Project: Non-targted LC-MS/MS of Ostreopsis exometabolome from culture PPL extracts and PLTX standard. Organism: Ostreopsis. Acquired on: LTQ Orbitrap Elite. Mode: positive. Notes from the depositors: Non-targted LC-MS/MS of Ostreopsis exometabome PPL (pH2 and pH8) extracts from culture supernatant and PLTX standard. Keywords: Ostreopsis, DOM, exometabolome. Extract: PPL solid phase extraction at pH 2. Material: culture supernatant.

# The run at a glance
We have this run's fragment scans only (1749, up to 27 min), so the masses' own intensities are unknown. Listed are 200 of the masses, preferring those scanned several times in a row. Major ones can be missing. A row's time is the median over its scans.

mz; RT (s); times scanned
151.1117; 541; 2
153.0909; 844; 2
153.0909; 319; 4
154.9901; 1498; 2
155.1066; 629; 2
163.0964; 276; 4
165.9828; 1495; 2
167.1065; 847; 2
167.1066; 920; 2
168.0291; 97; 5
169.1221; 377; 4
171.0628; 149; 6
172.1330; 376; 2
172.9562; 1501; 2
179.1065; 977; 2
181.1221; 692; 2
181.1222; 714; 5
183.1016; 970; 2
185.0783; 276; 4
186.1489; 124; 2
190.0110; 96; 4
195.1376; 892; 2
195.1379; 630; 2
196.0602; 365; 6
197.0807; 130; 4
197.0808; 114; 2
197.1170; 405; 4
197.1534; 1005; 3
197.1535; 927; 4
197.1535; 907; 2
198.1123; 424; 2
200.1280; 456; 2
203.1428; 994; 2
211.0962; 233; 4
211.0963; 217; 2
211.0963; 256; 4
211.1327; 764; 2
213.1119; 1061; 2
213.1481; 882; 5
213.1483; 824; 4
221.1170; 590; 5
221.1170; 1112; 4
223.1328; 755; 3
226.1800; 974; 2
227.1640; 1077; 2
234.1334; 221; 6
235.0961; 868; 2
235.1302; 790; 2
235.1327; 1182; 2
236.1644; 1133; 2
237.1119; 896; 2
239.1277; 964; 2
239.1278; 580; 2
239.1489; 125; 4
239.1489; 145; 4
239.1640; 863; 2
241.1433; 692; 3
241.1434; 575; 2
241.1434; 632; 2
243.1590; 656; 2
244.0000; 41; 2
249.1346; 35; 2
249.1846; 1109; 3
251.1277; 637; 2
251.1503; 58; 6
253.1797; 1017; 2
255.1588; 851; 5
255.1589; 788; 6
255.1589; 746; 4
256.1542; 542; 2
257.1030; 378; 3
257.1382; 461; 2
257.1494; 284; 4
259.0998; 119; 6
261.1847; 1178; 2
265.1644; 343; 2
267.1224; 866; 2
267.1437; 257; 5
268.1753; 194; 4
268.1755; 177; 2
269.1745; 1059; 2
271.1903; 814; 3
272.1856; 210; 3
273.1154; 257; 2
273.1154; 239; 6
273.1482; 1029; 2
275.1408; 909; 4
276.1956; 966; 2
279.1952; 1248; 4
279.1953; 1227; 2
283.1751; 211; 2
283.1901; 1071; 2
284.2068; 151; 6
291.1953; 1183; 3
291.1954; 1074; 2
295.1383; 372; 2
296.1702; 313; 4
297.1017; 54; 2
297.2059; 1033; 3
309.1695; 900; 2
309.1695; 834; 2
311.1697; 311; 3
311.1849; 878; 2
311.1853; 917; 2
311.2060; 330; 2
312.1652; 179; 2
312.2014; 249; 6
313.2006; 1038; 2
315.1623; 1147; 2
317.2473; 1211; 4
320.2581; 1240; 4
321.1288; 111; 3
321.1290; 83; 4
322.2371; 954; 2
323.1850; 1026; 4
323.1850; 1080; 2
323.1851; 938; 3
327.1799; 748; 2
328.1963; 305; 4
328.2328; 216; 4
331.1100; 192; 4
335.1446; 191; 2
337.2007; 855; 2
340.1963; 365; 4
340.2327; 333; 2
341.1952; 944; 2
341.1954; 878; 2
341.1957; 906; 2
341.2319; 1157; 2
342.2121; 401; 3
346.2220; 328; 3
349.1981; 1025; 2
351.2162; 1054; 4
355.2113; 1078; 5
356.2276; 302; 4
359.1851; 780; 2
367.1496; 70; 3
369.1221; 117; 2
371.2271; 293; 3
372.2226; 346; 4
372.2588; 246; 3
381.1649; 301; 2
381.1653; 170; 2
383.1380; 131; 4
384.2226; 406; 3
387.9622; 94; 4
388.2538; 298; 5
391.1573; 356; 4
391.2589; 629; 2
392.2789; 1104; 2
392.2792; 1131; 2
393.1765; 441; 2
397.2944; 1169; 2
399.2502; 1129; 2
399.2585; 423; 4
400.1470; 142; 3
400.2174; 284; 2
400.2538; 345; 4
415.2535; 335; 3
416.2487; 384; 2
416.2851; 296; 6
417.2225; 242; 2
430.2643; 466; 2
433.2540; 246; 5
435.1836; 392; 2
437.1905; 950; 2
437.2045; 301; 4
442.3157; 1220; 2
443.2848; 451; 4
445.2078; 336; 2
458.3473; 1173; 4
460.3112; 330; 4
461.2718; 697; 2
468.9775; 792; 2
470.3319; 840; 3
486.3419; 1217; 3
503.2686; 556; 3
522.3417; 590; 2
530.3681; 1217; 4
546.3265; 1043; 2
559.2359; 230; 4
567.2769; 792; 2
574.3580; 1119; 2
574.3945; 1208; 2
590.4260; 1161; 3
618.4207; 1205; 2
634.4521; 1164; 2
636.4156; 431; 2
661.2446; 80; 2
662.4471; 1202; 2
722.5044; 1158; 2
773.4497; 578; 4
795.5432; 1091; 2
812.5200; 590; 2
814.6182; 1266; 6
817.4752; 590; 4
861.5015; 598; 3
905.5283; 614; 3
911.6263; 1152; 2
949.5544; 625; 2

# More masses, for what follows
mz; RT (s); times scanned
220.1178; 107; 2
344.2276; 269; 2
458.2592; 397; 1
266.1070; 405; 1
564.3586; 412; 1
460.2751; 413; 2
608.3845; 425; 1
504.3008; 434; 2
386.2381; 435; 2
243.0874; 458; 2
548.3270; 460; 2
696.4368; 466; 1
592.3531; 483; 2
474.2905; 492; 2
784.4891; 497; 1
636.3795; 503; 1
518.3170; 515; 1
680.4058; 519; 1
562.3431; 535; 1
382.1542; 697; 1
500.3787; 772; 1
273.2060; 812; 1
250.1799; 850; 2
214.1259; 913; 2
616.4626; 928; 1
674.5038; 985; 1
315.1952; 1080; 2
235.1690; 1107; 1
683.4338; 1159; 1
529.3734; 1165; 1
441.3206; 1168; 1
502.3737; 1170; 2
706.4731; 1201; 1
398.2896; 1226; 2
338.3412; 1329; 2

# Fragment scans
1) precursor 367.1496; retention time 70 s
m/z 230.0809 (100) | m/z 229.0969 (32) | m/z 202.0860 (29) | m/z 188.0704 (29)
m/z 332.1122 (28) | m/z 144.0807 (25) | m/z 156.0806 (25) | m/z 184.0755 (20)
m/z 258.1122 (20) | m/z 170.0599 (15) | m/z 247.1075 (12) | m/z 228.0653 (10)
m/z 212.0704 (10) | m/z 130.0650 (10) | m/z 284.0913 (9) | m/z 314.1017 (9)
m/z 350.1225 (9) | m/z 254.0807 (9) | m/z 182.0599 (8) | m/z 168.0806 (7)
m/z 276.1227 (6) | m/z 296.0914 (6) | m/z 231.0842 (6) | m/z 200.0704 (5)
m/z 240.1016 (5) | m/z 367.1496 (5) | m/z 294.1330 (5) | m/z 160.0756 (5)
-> [M+H]+ of C17H22N2O7; probably 1-beta-D-Glucopyranosyl-L-tryptophan, NC(Cc1cn(C2OC(CO)C(O)C(O)C2O)c2ccccc12)C(=O)O or a near isomer. (p = 0.75).
Fragment ions:
  367.1496 precursor
  350.1225 C17H20NO7+ (NH3 lost)
  332.1122 C17H18NO6+ (H2O + NH3 lost)
  314.1017 C17H16NO5+ (2 H2O + NH3 lost)
  296.0914 C17H14NO4+
  294.1330 C15H20NO5+ (C2H3NO2 lost)
  284.0913 C16H14NO4+
  276.1227 C15H18NO4+ (C2H5NO3 lost)
  258.1122 C15H16NO3+
  254.0807 C15H12NO3+
  247.1075 C13H15N2O3+
  240.1016 C15H14NO2+
  230.0809 C13H12NO3+
  229.0969 C13H13N2O2+
  202.0860 C12H12NO2+
  200.0704 C12H10NO2+
  188.0704 C11H10NO2+
  184.0755 C12H10NO+
  182.0599 C12H8NO+
  170.0599 C11H8NO+
  168.0806 C12H10N+
  160.0756 C10H10NO+
  156.0806 C11H10N+
  144.0807 C10H10N+
  130.0650 C9H8N+

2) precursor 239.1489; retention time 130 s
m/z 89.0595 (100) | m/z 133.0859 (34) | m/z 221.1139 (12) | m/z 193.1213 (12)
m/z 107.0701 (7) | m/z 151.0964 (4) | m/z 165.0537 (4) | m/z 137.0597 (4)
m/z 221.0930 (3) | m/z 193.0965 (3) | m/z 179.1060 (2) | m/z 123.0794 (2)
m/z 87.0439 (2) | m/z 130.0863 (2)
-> Likely pentaethylene glycol, OCCOCCOCCOCCOCCO (C10H22O6, [M+H]+). (p = 0.86). Class: Organooxygen compounds.
Possible structures for C10H22O6 [M+H]+ (probability):
  pentaethylene glycol, OCCOCCOCCOCCOCCO (86%)
  other (14%)
Fragment ions:
  133.0859 C6H13O3+ (piece *CCOCCOCCO)
  107.0701 C4H11O3+ (piece *OCCOCCO)
  89.0595 C4H9O2+ (piece *CCOCCO)

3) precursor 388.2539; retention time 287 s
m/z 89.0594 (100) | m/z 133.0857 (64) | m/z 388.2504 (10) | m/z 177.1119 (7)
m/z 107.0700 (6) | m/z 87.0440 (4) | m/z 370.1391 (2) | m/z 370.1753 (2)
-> Octaethylene glycol, OCCOCCOCCOCCOCCOCCOCCOCCO; C16H34O9, [M+NH4]+. No standard was run. (p = 0.91). Class: Organooxygen compounds.
Possible structures for C16H34O9 [M+NH4]+ (probability):
  Octaethylene glycol, OCCOCCOCCOCCOCCOCCOCCOCCO (91%)
  other (9%)
Fragment ions:
  388.2504 precursor
  177.1119 C8H17O4+ (piece *CCOCCOCCOCCO)
  133.0857 C6H13O3+ (piece *CCOCCOCCO)
  107.0700 C4H11O3+ (piece *OCCOCCO)
  89.0594 C4H9O2+ (piece *CCOCCO)

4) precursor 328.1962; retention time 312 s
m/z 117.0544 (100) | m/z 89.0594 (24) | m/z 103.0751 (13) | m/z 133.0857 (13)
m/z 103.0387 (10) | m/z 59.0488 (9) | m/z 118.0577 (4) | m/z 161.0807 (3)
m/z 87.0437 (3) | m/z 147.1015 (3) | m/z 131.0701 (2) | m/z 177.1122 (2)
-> Likely COC(=O)COCCOCCOCCOCCOCCO (C13H26O8, [M+NH4]+). (p = 0.71). Class: Carboxylic acids and derivatives.
Possible structures for C13H26O8 [M+NH4]+ (probability):
  COC(=O)COCCOCCOCCOCCOCCO (71%)
  other (29%)
Fragment ions:
  133.0857 C6H13O3+ (piece *CCOCCOCCO)
  117.0544 C5H9O3+
  103.0751 C5H11O2+
  103.0387 C4H7O3+
  89.0594 C4H9O2+ (piece *CCOCCO)
  59.0488 C3H7O+

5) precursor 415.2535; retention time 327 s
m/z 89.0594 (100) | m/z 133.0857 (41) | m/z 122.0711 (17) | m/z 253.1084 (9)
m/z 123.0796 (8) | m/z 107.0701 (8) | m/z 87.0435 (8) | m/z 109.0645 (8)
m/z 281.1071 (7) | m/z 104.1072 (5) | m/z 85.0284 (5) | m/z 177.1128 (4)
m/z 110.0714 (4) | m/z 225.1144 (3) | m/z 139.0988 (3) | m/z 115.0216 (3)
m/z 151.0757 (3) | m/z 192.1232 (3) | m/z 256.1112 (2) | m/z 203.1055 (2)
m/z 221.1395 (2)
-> Likely Nonaethylene glycol, OCCOCCOCCOCCOCCOCCOCCOCCOCCO (C18H38O10, [M+H]+). (p = 0.88). Class: Organooxygen compounds.
Possible structures for C18H38O10 [M+H]+ (probability):
  Nonaethylene glycol, OCCOCCOCCOCCOCCOCCOCCOCCOCCO (88%)
  other (12%)
Fragment ions:
  133.0857 C6H13O3+ (piece *CCOCCOCCO)
  123.0796 C8H11O+
  109.0645 C7H9O+
  107.0701 C4H11O3+ (piece *OCCOCCO)
  89.0594 C4H9O2+ (piece *CCOCCO)
  87.0435 C4H7O2+
  85.0284 C4H5O2+

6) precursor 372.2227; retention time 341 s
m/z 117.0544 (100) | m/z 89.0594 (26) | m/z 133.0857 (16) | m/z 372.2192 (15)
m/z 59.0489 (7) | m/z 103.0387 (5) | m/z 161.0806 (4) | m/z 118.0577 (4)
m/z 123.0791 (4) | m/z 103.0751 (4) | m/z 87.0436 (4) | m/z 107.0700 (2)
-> Likely COC(=O)COCCOCCOCCOCCOCCOCCO (C15H30O9, [M+NH4]+). (p = 0.72). Class: Carboxylic acids and derivatives.
Possible structures for C15H30O9 [M+NH4]+ (probability):
  COC(=O)COCCOCCOCCOCCOCCOCCO (72%)
  O=C(O)CCOCCOCCOCCOCCOCCOCCO (5%)
  other (23%)
Fragment ions:
  372.2192 precursor
  161.0806 C7H13O4+
  133.0857 C6H13O3+ (piece *CCOCCOCCO)
  117.0544 C5H9O3+
  103.0387 C4H7O3+
  89.0594 C4H9O2+ (piece *CCOCCO)
  59.0489 C3H7O+

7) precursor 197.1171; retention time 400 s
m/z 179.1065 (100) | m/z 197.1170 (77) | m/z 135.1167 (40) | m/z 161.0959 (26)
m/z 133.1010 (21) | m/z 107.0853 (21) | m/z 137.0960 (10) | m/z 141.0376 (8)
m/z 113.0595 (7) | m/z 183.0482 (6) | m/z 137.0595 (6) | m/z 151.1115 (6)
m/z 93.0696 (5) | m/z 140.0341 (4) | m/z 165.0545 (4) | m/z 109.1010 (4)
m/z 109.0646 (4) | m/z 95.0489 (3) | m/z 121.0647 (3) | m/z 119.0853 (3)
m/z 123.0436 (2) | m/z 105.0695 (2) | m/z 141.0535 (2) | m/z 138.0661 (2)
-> Loliolide, C11H16O3, [M+H]+, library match (level 2). SMILES CC1(C)CC(O)CC2(C)OC(=O)C=C12. (Organoheterocyclic compounds / Benzofurans).
Fragment ions:
  197.1170 precursor
  179.1065 C11H15O2+ (H2O lost)
  161.0959 C11H13O+ (2 H2O lost)
  151.1115 C10H15O+ (CH2O2 lost)
  137.0960 C9H13O+ (C2H4O2 lost)
  137.0595 C8H9O2+ (C3H8O lost)
  135.1167 C10H15+ (CH2O3 lost)
  133.1010 C10H13+ (CH2O2 + H2O lost)
  123.0436 C7H7O2+ (C4H10O lost)
  121.0647 C8H9O+ (C3H8O2 lost)
  119.0853 C9H11+ (C2H6O3 lost)
  113.0595 C6H9O2+ (C5H8O lost)
  109.1010 C8H13+ (C3H4O3 lost)
  109.0646 C7H9O+ (C4H8O2 lost)
  107.0853 C8H11+ (C3H6O3 lost)
  105.0695 C8H9+ (C3H8O3 lost)
  95.0489 C6H7O+
  93.0696 C7H9+

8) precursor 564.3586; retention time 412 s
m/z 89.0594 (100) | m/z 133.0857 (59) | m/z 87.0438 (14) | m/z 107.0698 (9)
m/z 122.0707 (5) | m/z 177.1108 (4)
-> dodecaethylene glycol, OCCOCCOCCOCCOCCOCCOCCOCCOCCOCCOCCOCCO; C24H50O13, [M+NH4]+. No standard was run. (p = 0.96). Class: Organooxygen compounds.
Possible structures for C24H50O13 [M+NH4]+ (probability):
  dodecaethylene glycol, OCCOCCOCCOCCOCCOCCOCCOCCOCCOCCOCCOCCO (96%)
  other (4%)
Fragment ions:
  133.0857 C6H13O3+ (piece *CCOCCOCCO)
  107.0698 C4H11O3+ (piece *OCCOCCO)
  89.0594 C4H9O2+ (piece *CCOCCO)
  87.0438 C4H7O2+

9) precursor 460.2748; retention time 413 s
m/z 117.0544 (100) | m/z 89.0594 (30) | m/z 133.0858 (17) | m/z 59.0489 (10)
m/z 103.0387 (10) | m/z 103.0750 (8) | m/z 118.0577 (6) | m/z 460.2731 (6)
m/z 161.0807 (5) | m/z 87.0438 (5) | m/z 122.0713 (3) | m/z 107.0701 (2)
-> Likely COC(=O)COCCOCCOCCOCCOCCOCCOCCOCCO (C19H38O11, [M+NH4]+). (p = 0.72). Class: Carboxylic acids and derivatives.
Possible structures for C19H38O11 [M+NH4]+ (probability):
  COC(=O)COCCOCCOCCOCCOCCOCCOCCOCCO (72%)
  O=C(O)CCOCCOCCOCCOCCOCCOCCOCCOCCO (5%)
  other (23%)
Fragment ions:
  460.2731 precursor
  161.0807 C7H13O4+
  133.0858 C6H13O3+ (piece *CCOCCOCCO)
  117.0544 C5H9O3+
  103.0750 C5H11O2+
  103.0387 C4H7O3+
  89.0594 C4H9O2+ (piece *CCOCCO)
  87.0438 C4H7O2+
  59.0489 C3H7O+

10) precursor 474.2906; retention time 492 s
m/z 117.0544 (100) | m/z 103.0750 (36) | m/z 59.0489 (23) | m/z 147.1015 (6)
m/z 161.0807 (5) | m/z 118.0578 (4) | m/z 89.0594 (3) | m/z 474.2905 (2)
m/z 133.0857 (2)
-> Tentatively COCCOCCOCCOCCOCCOCCOCCOCCOCC(=O)OC (C20H40O11, [M+NH4]+). (p = 0.68). Class: Carboxylic acids and derivatives.
Possible structures for C20H40O11 [M+NH4]+ (probability):
  COCCOCCOCCOCCOCCOCCOCCOCCOCC(=O)OC (68%)
  COCCOCCOCCOCCOCCOCCOCCOCCOCCC(=O)O (5%)
  other (27%)
Fragment ions:
  474.2905 precursor
  161.0807 C7H13O4+
  147.1015 C7H15O3+
  117.0544 C5H9O3+
  103.0750 C5H11O2+
  59.0489 C3H7O+

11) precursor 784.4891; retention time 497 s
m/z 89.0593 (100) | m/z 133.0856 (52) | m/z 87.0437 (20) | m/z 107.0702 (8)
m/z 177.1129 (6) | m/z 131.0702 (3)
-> Likely HO-PEG17-OH, OCCOCCOCCOCCOCCOCCOCCOCCOCCOCCOCCOCCOCCOCCOCCOCCOCCO (C34H70O18, [M+NH4]+). (p = 0.87). Class: Organooxygen compounds.
Possible structures for C34H70O18 [M+NH4]+ (probability):
  HO-PEG17-OH, OCCOCCOCCOCCOCCOCCOCCOCCOCCOCCOCCOCCOCCOCCOCCOCCOCCO (87%)
  other (13%)
Fragment ions:
  133.0856 C6H13O3+ (piece *CCOCCOCCO)
  107.0702 C4H11O3+ (piece *OCCOCCO)
  89.0593 C4H9O2+ (piece *CCOCCO)
  87.0437 C4H7O2+

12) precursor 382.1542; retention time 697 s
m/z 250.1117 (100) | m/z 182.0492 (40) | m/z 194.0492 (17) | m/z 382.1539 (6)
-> Likely CSc1nc(NCC=C(C)C)c2ncn(C3OC(CO)C(O)C3O)c2n1 (C16H23N5O4S, [M+H]+). (p = 0.74). Class: Purine nucleosides.
Possible structures for C16H23N5O4S [M+H]+ (probability):
  CSc1nc(NCC=C(C)C)c2ncn(C3OC(CO)C(O)C3O)c2n1 (74%)
  other (26%)
Fragment ions:
  382.1539 precursor
  250.1117 C11H16N5S+ (piece *n1cnc2c(NCC=C(C)C)nc(SC)nc21)
  194.0492 C7H8N5S+
  182.0492 C6H8N5S+

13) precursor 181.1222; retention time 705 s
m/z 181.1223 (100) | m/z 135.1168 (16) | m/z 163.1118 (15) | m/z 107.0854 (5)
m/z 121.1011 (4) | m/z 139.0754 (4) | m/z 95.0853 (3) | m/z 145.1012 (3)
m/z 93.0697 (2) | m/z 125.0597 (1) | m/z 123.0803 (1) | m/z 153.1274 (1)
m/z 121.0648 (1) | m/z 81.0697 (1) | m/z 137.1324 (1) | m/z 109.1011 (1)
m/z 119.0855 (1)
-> [M+H]+ of Dihydroactinidiolide (C11H16O2); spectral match. CC1(C)CCCC2(C)OC(=O)C=C12. (Organoheterocyclic compounds / Benzofurans).
Fragment ions:
  181.1223 precursor
  163.1118 C11H15O+ (H2O lost)
  153.1274 C10H17O+ (CO lost)
  145.1012 C11H13+ (2 H2O lost)
  139.0754 C8H11O2+ (C3H6 lost)
  137.1324 C10H17+ (CO2 lost)
  135.1168 C10H15+ (CH2O2 lost)
  125.0597 C7H9O2+ (C4H8 lost)
  123.0803 C8H11O+ (C3H6O lost)
  121.1011 C9H13+ (C2H4O2 lost)
  119.0855 C9H11+ (C2H6O2 lost)
  109.1011 C8H13+ (C3H4O2 lost)
  107.0854 C8H11+ (C3H6O2 lost)
  95.0853 C7H11+ (C4H6O2 lost)
  93.0697 C7H9+ (C4H8O2 lost)
  81.0697 C6H9+

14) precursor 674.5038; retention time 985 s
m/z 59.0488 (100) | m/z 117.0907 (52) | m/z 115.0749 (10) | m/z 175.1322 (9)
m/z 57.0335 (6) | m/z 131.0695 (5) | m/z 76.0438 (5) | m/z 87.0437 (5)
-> PPG (11), CC(O)COC(C)COC(C)COC(C)COC(C)COC(C)COC(C)COC(C)COC(C)COC(C)COC(C)CO; C33H68O12, [M+NH4]+. No standard was run. (p = 0.93). Class: Organooxygen compounds.
Possible structures for C33H68O12 [M+NH4]+ (probability):
  PPG (11), CC(O)COC(C)COC(C)COC(C)COC(C)COC(C)COC(C)COC(C)COC(C)COC(C)COC(C)CO (93%)
  other (7%)
Fragment ions:
  175.1322 C9H19O3+
  131.0695 C6H11O3+
  117.0907 C6H13O2+
  115.0749 C6H11O2+
  87.0437 C4H7O2+
  59.0488 C3H7O+
  57.0335 C3H5O+

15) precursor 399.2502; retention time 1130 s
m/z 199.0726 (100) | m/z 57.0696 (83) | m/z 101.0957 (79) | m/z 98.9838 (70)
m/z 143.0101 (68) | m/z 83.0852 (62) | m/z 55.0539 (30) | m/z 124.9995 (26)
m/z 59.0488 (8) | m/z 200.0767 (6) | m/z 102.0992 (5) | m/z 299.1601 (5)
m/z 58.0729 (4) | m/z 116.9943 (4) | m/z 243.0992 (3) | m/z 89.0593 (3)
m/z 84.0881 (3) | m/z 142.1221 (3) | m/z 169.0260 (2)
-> Putatively Tri(butoxyethyl)phosphate (C18H39O7P, [M+H]+): CCCCOCCOP(=O)(OCCOCCCC)OCCOCCCC. Class: Organic phosphoric acids and derivatives.
Fragment ions:
  243.0992 C8H20O6P+
  199.0726 C6H16O5P+
  143.0101 C2H8O5P+
  124.9995 C2H6O4P+
  101.0957 C6H13O+
  98.9838 H4O4P+
  89.0593 C4H9O2+
  83.0852 C6H11+
  59.0488 C3H7O+
  57.0696 C4H9+
  55.0539 C4H7+

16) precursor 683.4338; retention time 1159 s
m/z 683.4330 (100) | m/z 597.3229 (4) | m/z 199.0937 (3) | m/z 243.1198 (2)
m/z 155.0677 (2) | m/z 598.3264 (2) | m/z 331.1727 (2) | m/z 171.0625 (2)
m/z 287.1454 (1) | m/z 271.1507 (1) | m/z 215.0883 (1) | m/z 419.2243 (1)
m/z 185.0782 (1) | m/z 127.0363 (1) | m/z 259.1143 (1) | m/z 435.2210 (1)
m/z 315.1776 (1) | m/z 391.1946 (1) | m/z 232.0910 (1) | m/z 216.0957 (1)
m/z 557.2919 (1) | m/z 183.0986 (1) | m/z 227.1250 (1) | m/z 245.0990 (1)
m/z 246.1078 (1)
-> Tentatively CC(C)CCCCCCc1ccc(OCCOCCOCCOCCOCCOCCOCCOCCOCCOCCO)cc1 or a related isomer (C35H64O11, [M+Na]+). Another ion of the same compound would help confirm this. (p = 0.52).
Fragment ions:
  683.4330 precursor
  597.3229 C29H50NaO11+ (C6H14 lost)
  557.2919 C26H46NaO11+
  435.2210 C20H35O10+
  419.2243 C18H36NaO9+
  391.1946 C18H31O9+
  331.1727 C14H28NaO7+
  315.1776 C14H28NaO6+
  287.1454 C12H24NaO6+
  271.1507 C12H24NaO5+
  259.1143 C10H20NaO6+
  245.0990 C9H18NaO6+
  243.1198 C10H20NaO5+
  227.1250 C10H20NaO4+
  215.0883 C8H16NaO5+
  199.0937 C8H16NaO4+
  185.0782 C7H14NaO4+
  183.0986 C8H16NaO3+
  171.0625 C6H12NaO4+
  155.0677 C6H12NaO3+
  127.0363 C4H8NaO3+

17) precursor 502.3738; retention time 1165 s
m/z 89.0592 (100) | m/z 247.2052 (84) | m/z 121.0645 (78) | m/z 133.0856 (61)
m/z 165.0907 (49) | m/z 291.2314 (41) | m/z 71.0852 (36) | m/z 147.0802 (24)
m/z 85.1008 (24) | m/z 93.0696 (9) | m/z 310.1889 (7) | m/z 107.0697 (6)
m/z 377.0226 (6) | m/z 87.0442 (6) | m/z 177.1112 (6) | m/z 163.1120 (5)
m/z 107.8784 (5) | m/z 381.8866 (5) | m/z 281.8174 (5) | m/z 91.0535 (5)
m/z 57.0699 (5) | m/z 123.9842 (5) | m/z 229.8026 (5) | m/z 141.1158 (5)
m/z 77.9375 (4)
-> Tentatively CCCCCCCCCc1ccc(OCCOCCOCCOCCOCCOCCO)cc1 or a related isomer (C27H48O7, [M+NH4]+). (p = 0.52). Class: Phenol ethers.
Possible structures for C27H48O7 [M+NH4]+ (probability):
  CCCCCCCCCc1ccc(OCCOCCOCCOCCOCCOCCO)cc1 (41%)
  CCCCCCC(C)(C)c1ccc(OCCOCCOCCOCCOCCOCCO)cc1 (15%)
  CCCCCCCCCc1ccccc1OCCOCCOCCOCCOCCOCCO (5%)
  other (39%)
Fragment ions:
  247.2052 C17H27O+
  165.0907 C10H13O2+
  163.1120 C11H15O+
  147.0802 C10H11O+
  121.0645 C8H9O+
  107.0697 C4H11O3+
  93.0696 C7H9+
  91.0535 C7H7+
  87.0442 C4H7O2+
  85.1008 C6H13+
  71.0852 C5H11+
  57.0699 C4H9+

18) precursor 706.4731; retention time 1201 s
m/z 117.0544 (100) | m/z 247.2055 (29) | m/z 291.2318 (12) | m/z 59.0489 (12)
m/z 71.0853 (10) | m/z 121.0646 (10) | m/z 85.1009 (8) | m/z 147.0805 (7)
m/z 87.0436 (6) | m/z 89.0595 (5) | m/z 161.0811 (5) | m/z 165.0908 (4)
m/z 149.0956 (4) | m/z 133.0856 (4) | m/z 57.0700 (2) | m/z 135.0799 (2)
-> Tentatively CCCCCCCCCc1ccc(OCCOCCOCCOCCOCCOCCOCCOCCOCCOCC(=O)OC)cc1 (C36H64O12, [M+NH4]+). (p = 0.63). Class: Phenol ethers.
Possible structures for C36H64O12 [M+NH4]+ (probability):
  CCCCCCCCCc1ccc(OCCOCCOCCOCCOCCOCCOCCOCCOCCOCC(=O)OC)cc1 (63%)
  CCCCCCCCCc1ccc(OCCOCCOCCOCCOCCOCCOCCOCCOCCOCCC(=O)O)cc1 (6%)
  other (31%)
Fragment ions:
  291.2318 C19H31O2+
  247.2055 C17H27O+
  165.0908 C10H13O2+
  161.0811 C7H13O4+
  149.0956 C10H13O+
  147.0805 C10H11O+
  121.0646 C8H9O+
  117.0544 C5H9O3+
  89.0595 C4H9O2+
  87.0436 C4H7O2+
  85.1009 C6H13+
  71.0853 C5H11+
  59.0489 C3H7O+

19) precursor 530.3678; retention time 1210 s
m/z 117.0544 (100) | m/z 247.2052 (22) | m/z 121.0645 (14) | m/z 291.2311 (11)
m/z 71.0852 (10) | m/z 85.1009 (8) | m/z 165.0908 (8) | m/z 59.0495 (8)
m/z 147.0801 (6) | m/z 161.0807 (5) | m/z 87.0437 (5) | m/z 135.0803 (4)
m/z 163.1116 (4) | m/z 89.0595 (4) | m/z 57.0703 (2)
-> Tentatively CCCCCCCCCc1ccc(OCCOCCOCCOCCOCCOCC(=O)OC)cc1 or a related isomer (C28H48O8, [M+NH4]+). (p = 0.51).
Possible structures for C28H48O8 [M+NH4]+ (probability):
  CCCCCCCCCc1ccc(OCCOCCOCCOCCOCCOCC(=O)OC)cc1 (27%)
  CCCCCCC(C)(C)c1ccc(OCCOCCOCCOCCOCCOCC(=O)OC)cc1 (in silico) (9%)
  other (64%)
Fragment ions:
  291.2311 C19H31O2+
  247.2052 C17H27O+
  165.0908 C10H13O2+
  161.0807 C7H13O4+
  147.0801 C10H11O+
  135.0803 C9H11O+
  121.0645 C8H9O+
  117.0544 C5H9O3+
  87.0437 C4H7O2+
  85.1009 C6H13+
  71.0852 C5H11+
  59.0495 C3H7O+

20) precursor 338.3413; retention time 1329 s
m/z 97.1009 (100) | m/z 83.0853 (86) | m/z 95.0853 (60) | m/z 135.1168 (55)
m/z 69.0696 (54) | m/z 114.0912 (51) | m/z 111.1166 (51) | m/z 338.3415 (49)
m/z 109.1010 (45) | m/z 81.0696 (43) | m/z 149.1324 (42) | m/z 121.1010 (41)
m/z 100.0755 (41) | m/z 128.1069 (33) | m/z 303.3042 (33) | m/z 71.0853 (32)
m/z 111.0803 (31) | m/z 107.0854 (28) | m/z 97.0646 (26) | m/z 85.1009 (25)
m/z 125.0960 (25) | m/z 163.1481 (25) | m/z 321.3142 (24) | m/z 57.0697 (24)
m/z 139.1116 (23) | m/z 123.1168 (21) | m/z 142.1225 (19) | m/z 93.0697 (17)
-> Lipid FA 22:1 amide (C22H43NO, [M+H]+), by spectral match. Belongs to fatty acid amide.
Fragment ions:
  338.3415 precursor
  321.3142 C22H41O+ (NH3 lost)
  303.3042 C22H39+ (H2O + NH3 lost)
  163.1481 C12H19+
  149.1324 C11H17+
  142.1225 C8H16NO+
  139.1116 C9H15O+
  135.1168 C10H15+
  128.1069 C7H14NO+
  125.0960 C8H13O+
  123.1168 C9H15+
  121.1010 C9H13+
  114.0912 C6H12NO+
  111.1166 C8H15+
  111.0803 C7H11O+
  109.1010 C8H13+
  107.0854 C8H11+
  100.0755 C5H10NO+
  97.1009 C7H13+
  97.0646 C6H9O+
  95.0853 C7H11+
  93.0697 C7H9+
  85.1009 C6H13+
  83.0853 C6H11+
  81.0696 C6H9+
  71.0853 C5H11+
  69.0696 C5H9+
  57.0697 C4H9+

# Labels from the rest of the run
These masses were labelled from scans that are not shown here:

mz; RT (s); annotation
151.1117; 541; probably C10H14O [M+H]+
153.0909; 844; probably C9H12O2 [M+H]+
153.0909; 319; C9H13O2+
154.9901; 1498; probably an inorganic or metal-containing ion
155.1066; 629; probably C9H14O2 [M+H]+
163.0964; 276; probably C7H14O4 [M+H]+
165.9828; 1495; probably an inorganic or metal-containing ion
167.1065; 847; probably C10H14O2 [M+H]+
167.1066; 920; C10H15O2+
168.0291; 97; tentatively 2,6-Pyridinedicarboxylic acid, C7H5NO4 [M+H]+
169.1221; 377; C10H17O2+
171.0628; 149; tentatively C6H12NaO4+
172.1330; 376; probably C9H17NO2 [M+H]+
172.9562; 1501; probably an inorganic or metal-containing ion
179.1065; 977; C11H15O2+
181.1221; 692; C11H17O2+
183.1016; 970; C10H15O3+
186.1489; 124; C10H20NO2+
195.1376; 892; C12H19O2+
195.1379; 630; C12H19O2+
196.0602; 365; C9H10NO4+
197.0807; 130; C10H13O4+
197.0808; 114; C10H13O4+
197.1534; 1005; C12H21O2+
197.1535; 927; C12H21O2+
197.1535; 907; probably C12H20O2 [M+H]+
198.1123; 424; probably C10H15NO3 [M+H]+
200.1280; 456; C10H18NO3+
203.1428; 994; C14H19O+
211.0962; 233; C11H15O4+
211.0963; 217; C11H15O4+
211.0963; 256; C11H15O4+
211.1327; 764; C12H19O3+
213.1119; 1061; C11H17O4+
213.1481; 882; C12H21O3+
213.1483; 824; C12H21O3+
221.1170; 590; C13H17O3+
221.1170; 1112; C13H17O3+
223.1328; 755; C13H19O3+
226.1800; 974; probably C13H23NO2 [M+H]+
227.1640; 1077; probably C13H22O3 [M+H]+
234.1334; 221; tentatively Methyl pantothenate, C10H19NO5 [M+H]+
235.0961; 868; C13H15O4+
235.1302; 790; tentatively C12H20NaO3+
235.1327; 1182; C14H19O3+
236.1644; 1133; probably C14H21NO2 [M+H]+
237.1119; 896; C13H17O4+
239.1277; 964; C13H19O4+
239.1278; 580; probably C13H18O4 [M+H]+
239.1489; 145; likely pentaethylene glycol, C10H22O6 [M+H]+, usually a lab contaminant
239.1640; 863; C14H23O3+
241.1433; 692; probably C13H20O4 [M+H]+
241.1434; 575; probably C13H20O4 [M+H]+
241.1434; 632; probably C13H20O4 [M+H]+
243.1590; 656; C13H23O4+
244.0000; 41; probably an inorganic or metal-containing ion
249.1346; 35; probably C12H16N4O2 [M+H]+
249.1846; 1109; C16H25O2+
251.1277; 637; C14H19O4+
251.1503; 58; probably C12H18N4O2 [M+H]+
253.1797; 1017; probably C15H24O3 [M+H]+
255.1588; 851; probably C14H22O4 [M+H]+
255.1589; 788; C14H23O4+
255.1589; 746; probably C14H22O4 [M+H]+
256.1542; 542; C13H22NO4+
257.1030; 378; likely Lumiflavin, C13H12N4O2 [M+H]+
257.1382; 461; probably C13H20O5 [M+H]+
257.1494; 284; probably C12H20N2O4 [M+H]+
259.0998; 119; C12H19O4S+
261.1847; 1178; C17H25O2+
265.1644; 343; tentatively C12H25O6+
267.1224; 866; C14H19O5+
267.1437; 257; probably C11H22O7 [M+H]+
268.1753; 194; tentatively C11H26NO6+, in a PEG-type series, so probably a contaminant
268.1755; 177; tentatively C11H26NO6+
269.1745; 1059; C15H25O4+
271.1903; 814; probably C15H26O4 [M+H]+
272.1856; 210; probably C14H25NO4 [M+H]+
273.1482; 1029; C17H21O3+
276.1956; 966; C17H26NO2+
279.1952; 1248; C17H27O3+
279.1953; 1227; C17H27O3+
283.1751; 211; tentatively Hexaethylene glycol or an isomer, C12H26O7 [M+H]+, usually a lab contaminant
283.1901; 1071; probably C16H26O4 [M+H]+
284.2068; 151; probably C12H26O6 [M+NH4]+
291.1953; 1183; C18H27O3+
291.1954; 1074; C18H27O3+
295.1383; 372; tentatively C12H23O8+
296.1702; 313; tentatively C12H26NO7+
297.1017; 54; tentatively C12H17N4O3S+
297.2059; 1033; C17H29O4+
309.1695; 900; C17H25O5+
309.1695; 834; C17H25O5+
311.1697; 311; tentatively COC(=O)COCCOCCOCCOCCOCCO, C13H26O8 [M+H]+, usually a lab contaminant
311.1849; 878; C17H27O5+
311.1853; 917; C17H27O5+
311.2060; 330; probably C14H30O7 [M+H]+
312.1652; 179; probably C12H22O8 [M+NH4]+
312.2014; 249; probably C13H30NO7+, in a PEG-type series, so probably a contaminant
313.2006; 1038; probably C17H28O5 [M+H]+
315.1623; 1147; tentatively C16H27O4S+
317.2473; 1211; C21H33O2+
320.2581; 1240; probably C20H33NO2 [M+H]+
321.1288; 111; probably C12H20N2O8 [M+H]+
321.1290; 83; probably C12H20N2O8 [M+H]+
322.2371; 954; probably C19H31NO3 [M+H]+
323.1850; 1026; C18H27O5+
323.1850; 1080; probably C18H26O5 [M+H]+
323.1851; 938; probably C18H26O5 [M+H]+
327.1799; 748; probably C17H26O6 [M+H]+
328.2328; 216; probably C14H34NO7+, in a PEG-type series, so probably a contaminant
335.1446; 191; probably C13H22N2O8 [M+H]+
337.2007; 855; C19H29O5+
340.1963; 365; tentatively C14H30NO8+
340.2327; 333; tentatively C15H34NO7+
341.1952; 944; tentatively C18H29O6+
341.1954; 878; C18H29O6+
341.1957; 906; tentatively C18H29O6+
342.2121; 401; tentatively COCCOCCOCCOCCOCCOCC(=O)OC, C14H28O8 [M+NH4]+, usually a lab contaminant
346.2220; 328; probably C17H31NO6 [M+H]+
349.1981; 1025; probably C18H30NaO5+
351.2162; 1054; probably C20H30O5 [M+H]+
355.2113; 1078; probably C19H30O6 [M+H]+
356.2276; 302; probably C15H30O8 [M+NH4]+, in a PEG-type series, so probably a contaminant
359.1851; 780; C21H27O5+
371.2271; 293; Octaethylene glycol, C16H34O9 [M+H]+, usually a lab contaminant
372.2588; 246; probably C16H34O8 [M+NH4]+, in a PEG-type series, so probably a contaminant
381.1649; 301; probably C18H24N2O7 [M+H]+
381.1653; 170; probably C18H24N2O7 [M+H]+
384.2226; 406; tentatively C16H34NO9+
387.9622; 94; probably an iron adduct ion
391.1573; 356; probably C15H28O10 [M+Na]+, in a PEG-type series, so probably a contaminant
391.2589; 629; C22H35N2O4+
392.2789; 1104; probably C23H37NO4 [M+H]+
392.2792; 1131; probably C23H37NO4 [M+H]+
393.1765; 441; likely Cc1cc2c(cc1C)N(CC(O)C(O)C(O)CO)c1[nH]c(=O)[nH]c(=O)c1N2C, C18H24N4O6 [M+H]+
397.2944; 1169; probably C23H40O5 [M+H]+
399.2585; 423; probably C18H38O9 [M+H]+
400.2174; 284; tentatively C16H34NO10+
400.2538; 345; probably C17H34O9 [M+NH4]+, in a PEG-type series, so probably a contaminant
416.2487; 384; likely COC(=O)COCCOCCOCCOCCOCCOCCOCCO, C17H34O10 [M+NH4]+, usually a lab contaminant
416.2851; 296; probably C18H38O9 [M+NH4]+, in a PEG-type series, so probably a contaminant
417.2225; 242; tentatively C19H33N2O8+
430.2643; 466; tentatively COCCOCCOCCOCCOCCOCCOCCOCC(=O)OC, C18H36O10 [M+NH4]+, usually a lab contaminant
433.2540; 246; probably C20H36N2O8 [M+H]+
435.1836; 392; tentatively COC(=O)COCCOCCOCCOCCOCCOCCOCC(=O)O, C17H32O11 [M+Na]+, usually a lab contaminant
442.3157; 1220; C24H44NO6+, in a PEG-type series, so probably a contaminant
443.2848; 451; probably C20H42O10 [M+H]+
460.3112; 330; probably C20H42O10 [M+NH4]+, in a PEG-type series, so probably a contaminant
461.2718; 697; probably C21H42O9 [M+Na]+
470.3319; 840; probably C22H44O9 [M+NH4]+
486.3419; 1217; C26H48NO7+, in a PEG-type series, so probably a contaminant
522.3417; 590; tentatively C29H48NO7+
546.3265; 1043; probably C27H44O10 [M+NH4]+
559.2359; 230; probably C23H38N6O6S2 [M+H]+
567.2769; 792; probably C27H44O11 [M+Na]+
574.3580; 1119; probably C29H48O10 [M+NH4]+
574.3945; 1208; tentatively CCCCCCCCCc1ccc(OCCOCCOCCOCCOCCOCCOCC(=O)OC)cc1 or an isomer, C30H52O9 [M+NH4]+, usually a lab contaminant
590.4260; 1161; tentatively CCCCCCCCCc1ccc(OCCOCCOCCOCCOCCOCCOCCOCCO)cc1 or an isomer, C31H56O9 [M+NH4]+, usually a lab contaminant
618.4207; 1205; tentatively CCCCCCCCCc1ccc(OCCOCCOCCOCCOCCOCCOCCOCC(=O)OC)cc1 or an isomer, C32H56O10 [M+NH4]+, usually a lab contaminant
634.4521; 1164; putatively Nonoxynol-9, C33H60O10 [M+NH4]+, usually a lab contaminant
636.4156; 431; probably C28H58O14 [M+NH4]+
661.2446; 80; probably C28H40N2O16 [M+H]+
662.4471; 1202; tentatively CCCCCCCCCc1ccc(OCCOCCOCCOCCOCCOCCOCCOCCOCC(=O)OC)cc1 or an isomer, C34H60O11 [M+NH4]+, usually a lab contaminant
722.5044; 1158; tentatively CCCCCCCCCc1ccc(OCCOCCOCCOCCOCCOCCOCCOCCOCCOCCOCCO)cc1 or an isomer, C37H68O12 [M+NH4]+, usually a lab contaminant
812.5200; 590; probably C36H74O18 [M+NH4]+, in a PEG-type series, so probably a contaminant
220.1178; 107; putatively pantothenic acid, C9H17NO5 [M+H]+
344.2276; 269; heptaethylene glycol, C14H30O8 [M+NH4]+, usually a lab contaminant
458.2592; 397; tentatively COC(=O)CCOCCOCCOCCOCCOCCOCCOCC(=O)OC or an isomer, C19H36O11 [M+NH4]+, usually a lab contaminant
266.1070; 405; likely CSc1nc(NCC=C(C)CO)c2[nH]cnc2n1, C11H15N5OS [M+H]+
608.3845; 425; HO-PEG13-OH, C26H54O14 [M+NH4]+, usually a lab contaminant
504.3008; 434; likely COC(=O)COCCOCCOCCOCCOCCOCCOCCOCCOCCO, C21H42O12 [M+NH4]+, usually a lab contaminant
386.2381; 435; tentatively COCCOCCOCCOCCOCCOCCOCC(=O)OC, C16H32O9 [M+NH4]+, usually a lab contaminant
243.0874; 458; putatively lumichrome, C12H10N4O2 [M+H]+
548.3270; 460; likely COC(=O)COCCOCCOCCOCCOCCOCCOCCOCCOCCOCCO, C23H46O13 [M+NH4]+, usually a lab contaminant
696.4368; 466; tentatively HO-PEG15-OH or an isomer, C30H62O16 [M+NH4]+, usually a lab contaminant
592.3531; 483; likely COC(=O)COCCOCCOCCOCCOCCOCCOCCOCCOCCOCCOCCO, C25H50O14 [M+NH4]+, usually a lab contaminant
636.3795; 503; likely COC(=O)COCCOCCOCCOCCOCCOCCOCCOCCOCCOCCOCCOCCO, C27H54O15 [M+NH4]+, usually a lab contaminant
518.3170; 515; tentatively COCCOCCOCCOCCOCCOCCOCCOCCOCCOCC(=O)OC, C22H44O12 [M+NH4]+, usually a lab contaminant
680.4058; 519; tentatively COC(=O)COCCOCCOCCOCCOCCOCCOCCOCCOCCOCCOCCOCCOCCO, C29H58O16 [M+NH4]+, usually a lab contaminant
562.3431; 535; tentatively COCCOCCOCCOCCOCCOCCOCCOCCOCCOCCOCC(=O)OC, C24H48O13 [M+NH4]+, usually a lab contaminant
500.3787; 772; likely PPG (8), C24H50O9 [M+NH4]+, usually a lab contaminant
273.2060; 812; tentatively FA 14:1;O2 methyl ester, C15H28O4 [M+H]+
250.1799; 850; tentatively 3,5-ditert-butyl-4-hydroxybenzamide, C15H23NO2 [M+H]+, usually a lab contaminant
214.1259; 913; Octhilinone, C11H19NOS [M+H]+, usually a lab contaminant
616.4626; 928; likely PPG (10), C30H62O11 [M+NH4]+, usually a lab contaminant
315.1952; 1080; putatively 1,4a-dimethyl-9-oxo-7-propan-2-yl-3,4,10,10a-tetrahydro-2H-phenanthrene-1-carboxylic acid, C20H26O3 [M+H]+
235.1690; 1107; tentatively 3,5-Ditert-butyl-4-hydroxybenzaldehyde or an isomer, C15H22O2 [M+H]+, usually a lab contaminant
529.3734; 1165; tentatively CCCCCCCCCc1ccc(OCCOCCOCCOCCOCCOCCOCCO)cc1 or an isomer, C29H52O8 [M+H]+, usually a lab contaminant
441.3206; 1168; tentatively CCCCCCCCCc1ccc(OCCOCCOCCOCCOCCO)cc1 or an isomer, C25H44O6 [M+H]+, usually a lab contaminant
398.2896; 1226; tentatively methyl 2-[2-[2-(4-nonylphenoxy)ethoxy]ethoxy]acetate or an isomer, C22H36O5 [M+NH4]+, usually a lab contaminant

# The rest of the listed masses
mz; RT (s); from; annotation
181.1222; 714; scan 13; putatively Dihydroactinidiolide, C11H16O2 [M+H]+
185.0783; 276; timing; probably [M+Na]+ of the molecule that gives 163.0964 (C7H14O4)
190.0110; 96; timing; probably [M+Na]+ of the molecule that gives 168.0291 (tentatively 2,6-Pyridinedicarboxylic acid)
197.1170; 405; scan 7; putatively Loliolide, C11H16O3 [M+H]+
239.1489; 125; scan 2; likely pentaethylene glycol, C10H22O6 [M+H]+, usually a lab contaminant
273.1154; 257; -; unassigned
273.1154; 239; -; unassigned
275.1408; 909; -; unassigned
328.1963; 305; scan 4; likely COC(=O)COCCOCCOCCOCCOCCO, C13H26O8 [M+NH4]+, usually a lab contaminant
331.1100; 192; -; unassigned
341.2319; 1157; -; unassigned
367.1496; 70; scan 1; likely 1-beta-D-Glucopyranosyl-L-tryptophan or an isomer, C17H22N2O7 [M+H]+
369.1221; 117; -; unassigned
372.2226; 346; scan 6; likely COC(=O)COCCOCCOCCOCCOCCOCCO, C15H30O9 [M+NH4]+, usually a lab contaminant
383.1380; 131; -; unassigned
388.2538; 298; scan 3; Octaethylene glycol, C16H34O9 [M+NH4]+, usually a lab contaminant
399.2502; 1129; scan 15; putatively Tri(butoxyethyl)phosphate, C18H39O7P [M+H]+, usually a lab contaminant
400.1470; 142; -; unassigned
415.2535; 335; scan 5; likely Nonaethylene glycol, C18H38O10 [M+H]+, usually a lab contaminant
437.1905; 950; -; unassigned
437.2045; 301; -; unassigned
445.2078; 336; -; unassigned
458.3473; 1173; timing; probably [M+NH4]+ of the molecule that gives 441.3206 (tentatively CCCCCCCCCc1ccc(OCCOCCOCCOCCOCCO)cc1 or an isomer), usually a lab contaminant
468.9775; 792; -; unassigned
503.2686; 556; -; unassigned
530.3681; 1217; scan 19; tentatively CCCCCCCCCc1ccc(OCCOCCOCCOCCOCCOCC(=O)OC)cc1 or an isomer, C28H48O8 [M+NH4]+, usually a lab contaminant
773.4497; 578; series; probably a PEG-type polymer or detergent, one of a series 44.026 Da apart in neutral mass
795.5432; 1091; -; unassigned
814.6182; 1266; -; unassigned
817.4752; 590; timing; probably [M+Na]+ of the molecule that gives 812.5200 (C36H74O18), in a PEG-type series, so probably a contaminant
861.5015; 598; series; probably a PEG-type polymer or detergent, one of a series 44.026 Da apart in neutral mass
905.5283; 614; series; probably a PEG-type polymer or detergent, one of a series 44.026 Da apart in neutral mass
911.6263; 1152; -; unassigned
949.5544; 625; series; probably a PEG-type polymer or detergent, one of a series 44.026 Da apart in neutral mass
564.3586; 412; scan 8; dodecaethylene glycol, C24H50O13 [M+NH4]+, usually a lab contaminant
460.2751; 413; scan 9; likely COC(=O)COCCOCCOCCOCCOCCOCCOCCOCCO, C19H38O11 [M+NH4]+, usually a lab contaminant
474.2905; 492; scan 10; tentatively COCCOCCOCCOCCOCCOCCOCCOCCOCC(=O)OC, C20H40O11 [M+NH4]+, usually a lab contaminant
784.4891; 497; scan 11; likely HO-PEG17-OH, C34H70O18 [M+NH4]+, usually a lab contaminant
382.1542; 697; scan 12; likely CSc1nc(NCC=C(C)C)c2ncn(C3OC(CO)C(O)C3O)c2n1, C16H23N5O4S [M+H]+
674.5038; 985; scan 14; PPG (11), C33H68O12 [M+NH4]+, usually a lab contaminant
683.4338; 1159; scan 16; tentatively CC(C)CCCCCCc1ccc(OCCOCCOCCOCCOCCOCCOCCOCCOCCOCCO)cc1 or an isomer, C35H64O11 [M+Na]+, usually a lab contaminant
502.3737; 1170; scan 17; tentatively CCCCCCCCCc1ccc(OCCOCCOCCOCCOCCOCCO)cc1 or an isomer, C27H48O7 [M+NH4]+, usually a lab contaminant
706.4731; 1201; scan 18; tentatively CCCCCCCCCc1ccc(OCCOCCOCCOCCOCCOCCOCCOCCOCCOCC(=O)OC)cc1, C36H64O12 [M+NH4]+, usually a lab contaminant
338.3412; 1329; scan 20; putatively FA 22:1 amide, C22H43NO [M+H]+, usually a lab contaminant

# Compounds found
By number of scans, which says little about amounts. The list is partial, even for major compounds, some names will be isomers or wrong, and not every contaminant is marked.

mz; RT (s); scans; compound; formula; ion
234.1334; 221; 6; tentatively Methyl pantothenate; C10H19NO5; [M+H]+
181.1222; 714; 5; putatively Dihydroactinidiolide; C11H16O2; [M+H]+
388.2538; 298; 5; Octaethylene glycol, usually a lab contaminant; C16H34O9; [M+NH4]+
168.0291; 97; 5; tentatively 2,6-Pyridinedicarboxylic acid; C7H5NO4; [M+H]+
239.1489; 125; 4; likely pentaethylene glycol, usually a lab contaminant; C10H22O6; [M+H]+
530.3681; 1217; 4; tentatively CCCCCCCCCc1ccc(OCCOCCOCCOCCOCCOCC(=O)OC)cc1 or an isomer, usually a lab contaminant; C28H48O8; [M+NH4]+
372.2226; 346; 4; likely COC(=O)COCCOCCOCCOCCOCCOCCO, usually a lab contaminant; C15H30O9; [M+NH4]+
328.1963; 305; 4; likely COC(=O)COCCOCCOCCOCCOCCO, usually a lab contaminant; C13H26O8; [M+NH4]+
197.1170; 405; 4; putatively Loliolide; C11H16O3; [M+H]+
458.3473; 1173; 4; tentatively CCCCCCCCCc1ccc(OCCOCCOCCOCCOCCO)cc1 or an isomer, usually a lab contaminant; C25H44O6; probably [M+NH4]+
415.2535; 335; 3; likely Nonaethylene glycol, usually a lab contaminant; C18H38O10; [M+H]+
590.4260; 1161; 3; tentatively CCCCCCCCCc1ccc(OCCOCCOCCOCCOCCOCCOCCOCCO)cc1 or an isomer, usually a lab contaminant; C31H56O9; [M+NH4]+
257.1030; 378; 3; likely Lumiflavin; C13H12N4O2; [M+H]+
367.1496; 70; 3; likely 1-beta-D-Glucopyranosyl-L-tryptophan or an isomer; C17H22N2O7; [M+H]+
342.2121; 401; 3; tentatively COCCOCCOCCOCCOCCOCC(=O)OC, usually a lab contaminant; C14H28O8; [M+NH4]+
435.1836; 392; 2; tentatively COC(=O)COCCOCCOCCOCCOCCOCCOCC(=O)O, usually a lab contaminant; C17H32O11; [M+Na]+
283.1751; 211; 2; tentatively Hexaethylene glycol or an isomer, usually a lab contaminant; C12H26O7; [M+H]+
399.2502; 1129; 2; putatively Tri(butoxyethyl)phosphate, usually a lab contaminant; C18H39O7P; [M+H]+
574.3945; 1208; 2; tentatively CCCCCCCCCc1ccc(OCCOCCOCCOCCOCCOCCOCC(=O)OC)cc1 or an isomer, usually a lab contaminant; C30H52O9; [M+NH4]+
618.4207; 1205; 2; tentatively CCCCCCCCCc1ccc(OCCOCCOCCOCCOCCOCCOCCOCC(=O)OC)cc1 or an isomer, usually a lab contaminant; C32H56O10; [M+NH4]+
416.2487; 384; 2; likely COC(=O)COCCOCCOCCOCCOCCOCCOCCO, usually a lab contaminant; C17H34O10; [M+NH4]+
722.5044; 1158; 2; tentatively CCCCCCCCCc1ccc(OCCOCCOCCOCCOCCOCCOCCOCCOCCOCCOCCO)cc1 or an isomer, usually a lab contaminant; C37H68O12; [M+NH4]+
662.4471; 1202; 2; tentatively CCCCCCCCCc1ccc(OCCOCCOCCOCCOCCOCCOCCOCCOCC(=O)OC)cc1 or an isomer, usually a lab contaminant; C34H60O11; [M+NH4]+
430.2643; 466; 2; tentatively COCCOCCOCCOCCOCCOCCOCCOCC(=O)OC, usually a lab contaminant; C18H36O10; [M+NH4]+
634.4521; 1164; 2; putatively Nonoxynol-9, usually a lab contaminant; C33H60O10; [M+NH4]+
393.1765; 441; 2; likely Cc1cc2c(cc1C)N(CC(O)C(O)C(O)CO)c1[nH]c(=O)[nH]c(=O)c1N2C; C18H24N4O6; [M+H]+
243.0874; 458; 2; putatively lumichrome; C12H10N4O2; [M+H]+
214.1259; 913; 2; Octhilinone, usually a lab contaminant; C11H19NOS; [M+H]+
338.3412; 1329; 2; putatively FA 22:1 amide, usually a lab contaminant; C22H43NO; [M+H]+
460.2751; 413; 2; likely COC(=O)COCCOCCOCCOCCOCCOCCOCCOCCO, usually a lab contaminant; C19H38O11; [M+NH4]+
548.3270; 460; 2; likely COC(=O)COCCOCCOCCOCCOCCOCCOCCOCCOCCOCCO, usually a lab contaminant; C23H46O13; [M+NH4]+
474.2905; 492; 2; tentatively COCCOCCOCCOCCOCCOCCOCCOCCOCC(=O)OC, usually a lab contaminant; C20H40O11; [M+NH4]+
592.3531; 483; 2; likely COC(=O)COCCOCCOCCOCCOCCOCCOCCOCCOCCOCCOCCO, usually a lab contaminant; C25H50O14; [M+NH4]+
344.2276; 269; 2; heptaethylene glycol, usually a lab contaminant; C14H30O8; [M+NH4]+
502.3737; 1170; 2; tentatively CCCCCCCCCc1ccc(OCCOCCOCCOCCOCCOCCO)cc1 or an isomer, usually a lab contaminant; C27H48O7; [M+NH4]+
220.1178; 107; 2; putatively pantothenic acid; C9H17NO5; [M+H]+
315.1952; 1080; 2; putatively 1,4a-dimethyl-9-oxo-7-propan-2-yl-3,4,10,10a-tetrahydro-2H-phenanthrene-1-carboxylic acid; C20H26O3; [M+H]+
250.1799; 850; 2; tentatively 3,5-ditert-butyl-4-hydroxybenzamide, usually a lab contaminant; C15H23NO2; [M+H]+
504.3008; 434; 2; likely COC(=O)COCCOCCOCCOCCOCCOCCOCCOCCOCCO, usually a lab contaminant; C21H42O12; [M+NH4]+
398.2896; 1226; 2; tentatively methyl 2-[2-[2-(4-nonylphenoxy)ethoxy]ethoxy]acetate or an isomer, usually a lab contaminant; C22H36O5; [M+NH4]+
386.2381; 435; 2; tentatively COCCOCCOCCOCCOCCOCCOCC(=O)OC, usually a lab contaminant; C16H32O9; [M+NH4]+
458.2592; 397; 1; tentatively COC(=O)CCOCCOCCOCCOCCOCCOCCOCC(=O)OC or an isomer, usually a lab contaminant; C19H36O11; [M+NH4]+
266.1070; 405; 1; likely CSc1nc(NCC=C(C)CO)c2[nH]cnc2n1; C11H15N5OS; [M+H]+
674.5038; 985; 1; PPG (11), usually a lab contaminant; C33H68O12; [M+NH4]+
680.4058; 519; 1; tentatively COC(=O)COCCOCCOCCOCCOCCOCCOCCOCCOCCOCCOCCOCCOCCO, usually a lab contaminant; C29H58O16; [M+NH4]+
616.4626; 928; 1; likely PPG (10), usually a lab contaminant; C30H62O11; [M+NH4]+
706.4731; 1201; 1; tentatively CCCCCCCCCc1ccc(OCCOCCOCCOCCOCCOCCOCCOCCOCCOCC(=O)OC)cc1, usually a lab contaminant; C36H64O12; [M+NH4]+
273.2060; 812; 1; tentatively FA 14:1;O2 methyl ester; C15H28O4; [M+H]+
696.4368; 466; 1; tentatively HO-PEG15-OH or an isomer, usually a lab contaminant; C30H62O16; [M+NH4]+
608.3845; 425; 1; HO-PEG13-OH, usually a lab contaminant; C26H54O14; [M+NH4]+
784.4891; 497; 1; likely HO-PEG17-OH, usually a lab contaminant; C34H70O18; [M+NH4]+
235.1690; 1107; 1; tentatively 3,5-Ditert-butyl-4-hydroxybenzaldehyde or an isomer, usually a lab contaminant; C15H22O2; [M+H]+
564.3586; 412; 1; dodecaethylene glycol, usually a lab contaminant; C24H50O13; [M+NH4]+
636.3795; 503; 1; likely COC(=O)COCCOCCOCCOCCOCCOCCOCCOCCOCCOCCOCCOCCO, usually a lab contaminant; C27H54O15; [M+NH4]+
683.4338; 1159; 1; tentatively CC(C)CCCCCCc1ccc(OCCOCCOCCOCCOCCOCCOCCOCCOCCOCCO)cc1 or an isomer, usually a lab contaminant; C35H64O11; [M+Na]+
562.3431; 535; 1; tentatively COCCOCCOCCOCCOCCOCCOCCOCCOCCOCCOCC(=O)OC, usually a lab contaminant; C24H48O13; [M+NH4]+
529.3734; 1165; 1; tentatively CCCCCCCCCc1ccc(OCCOCCOCCOCCOCCOCCOCCO)cc1 or an isomer, usually a lab contaminant; C29H52O8; [M+H]+
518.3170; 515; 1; tentatively COCCOCCOCCOCCOCCOCCOCCOCCOCCOCC(=O)OC, usually a lab contaminant; C22H44O12; [M+NH4]+
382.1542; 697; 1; likely CSc1nc(NCC=C(C)C)c2ncn(C3OC(CO)C(O)C3O)c2n1; C16H23N5O4S; [M+H]+
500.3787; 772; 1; likely PPG (8), usually a lab contaminant; C24H50O9; [M+NH4]+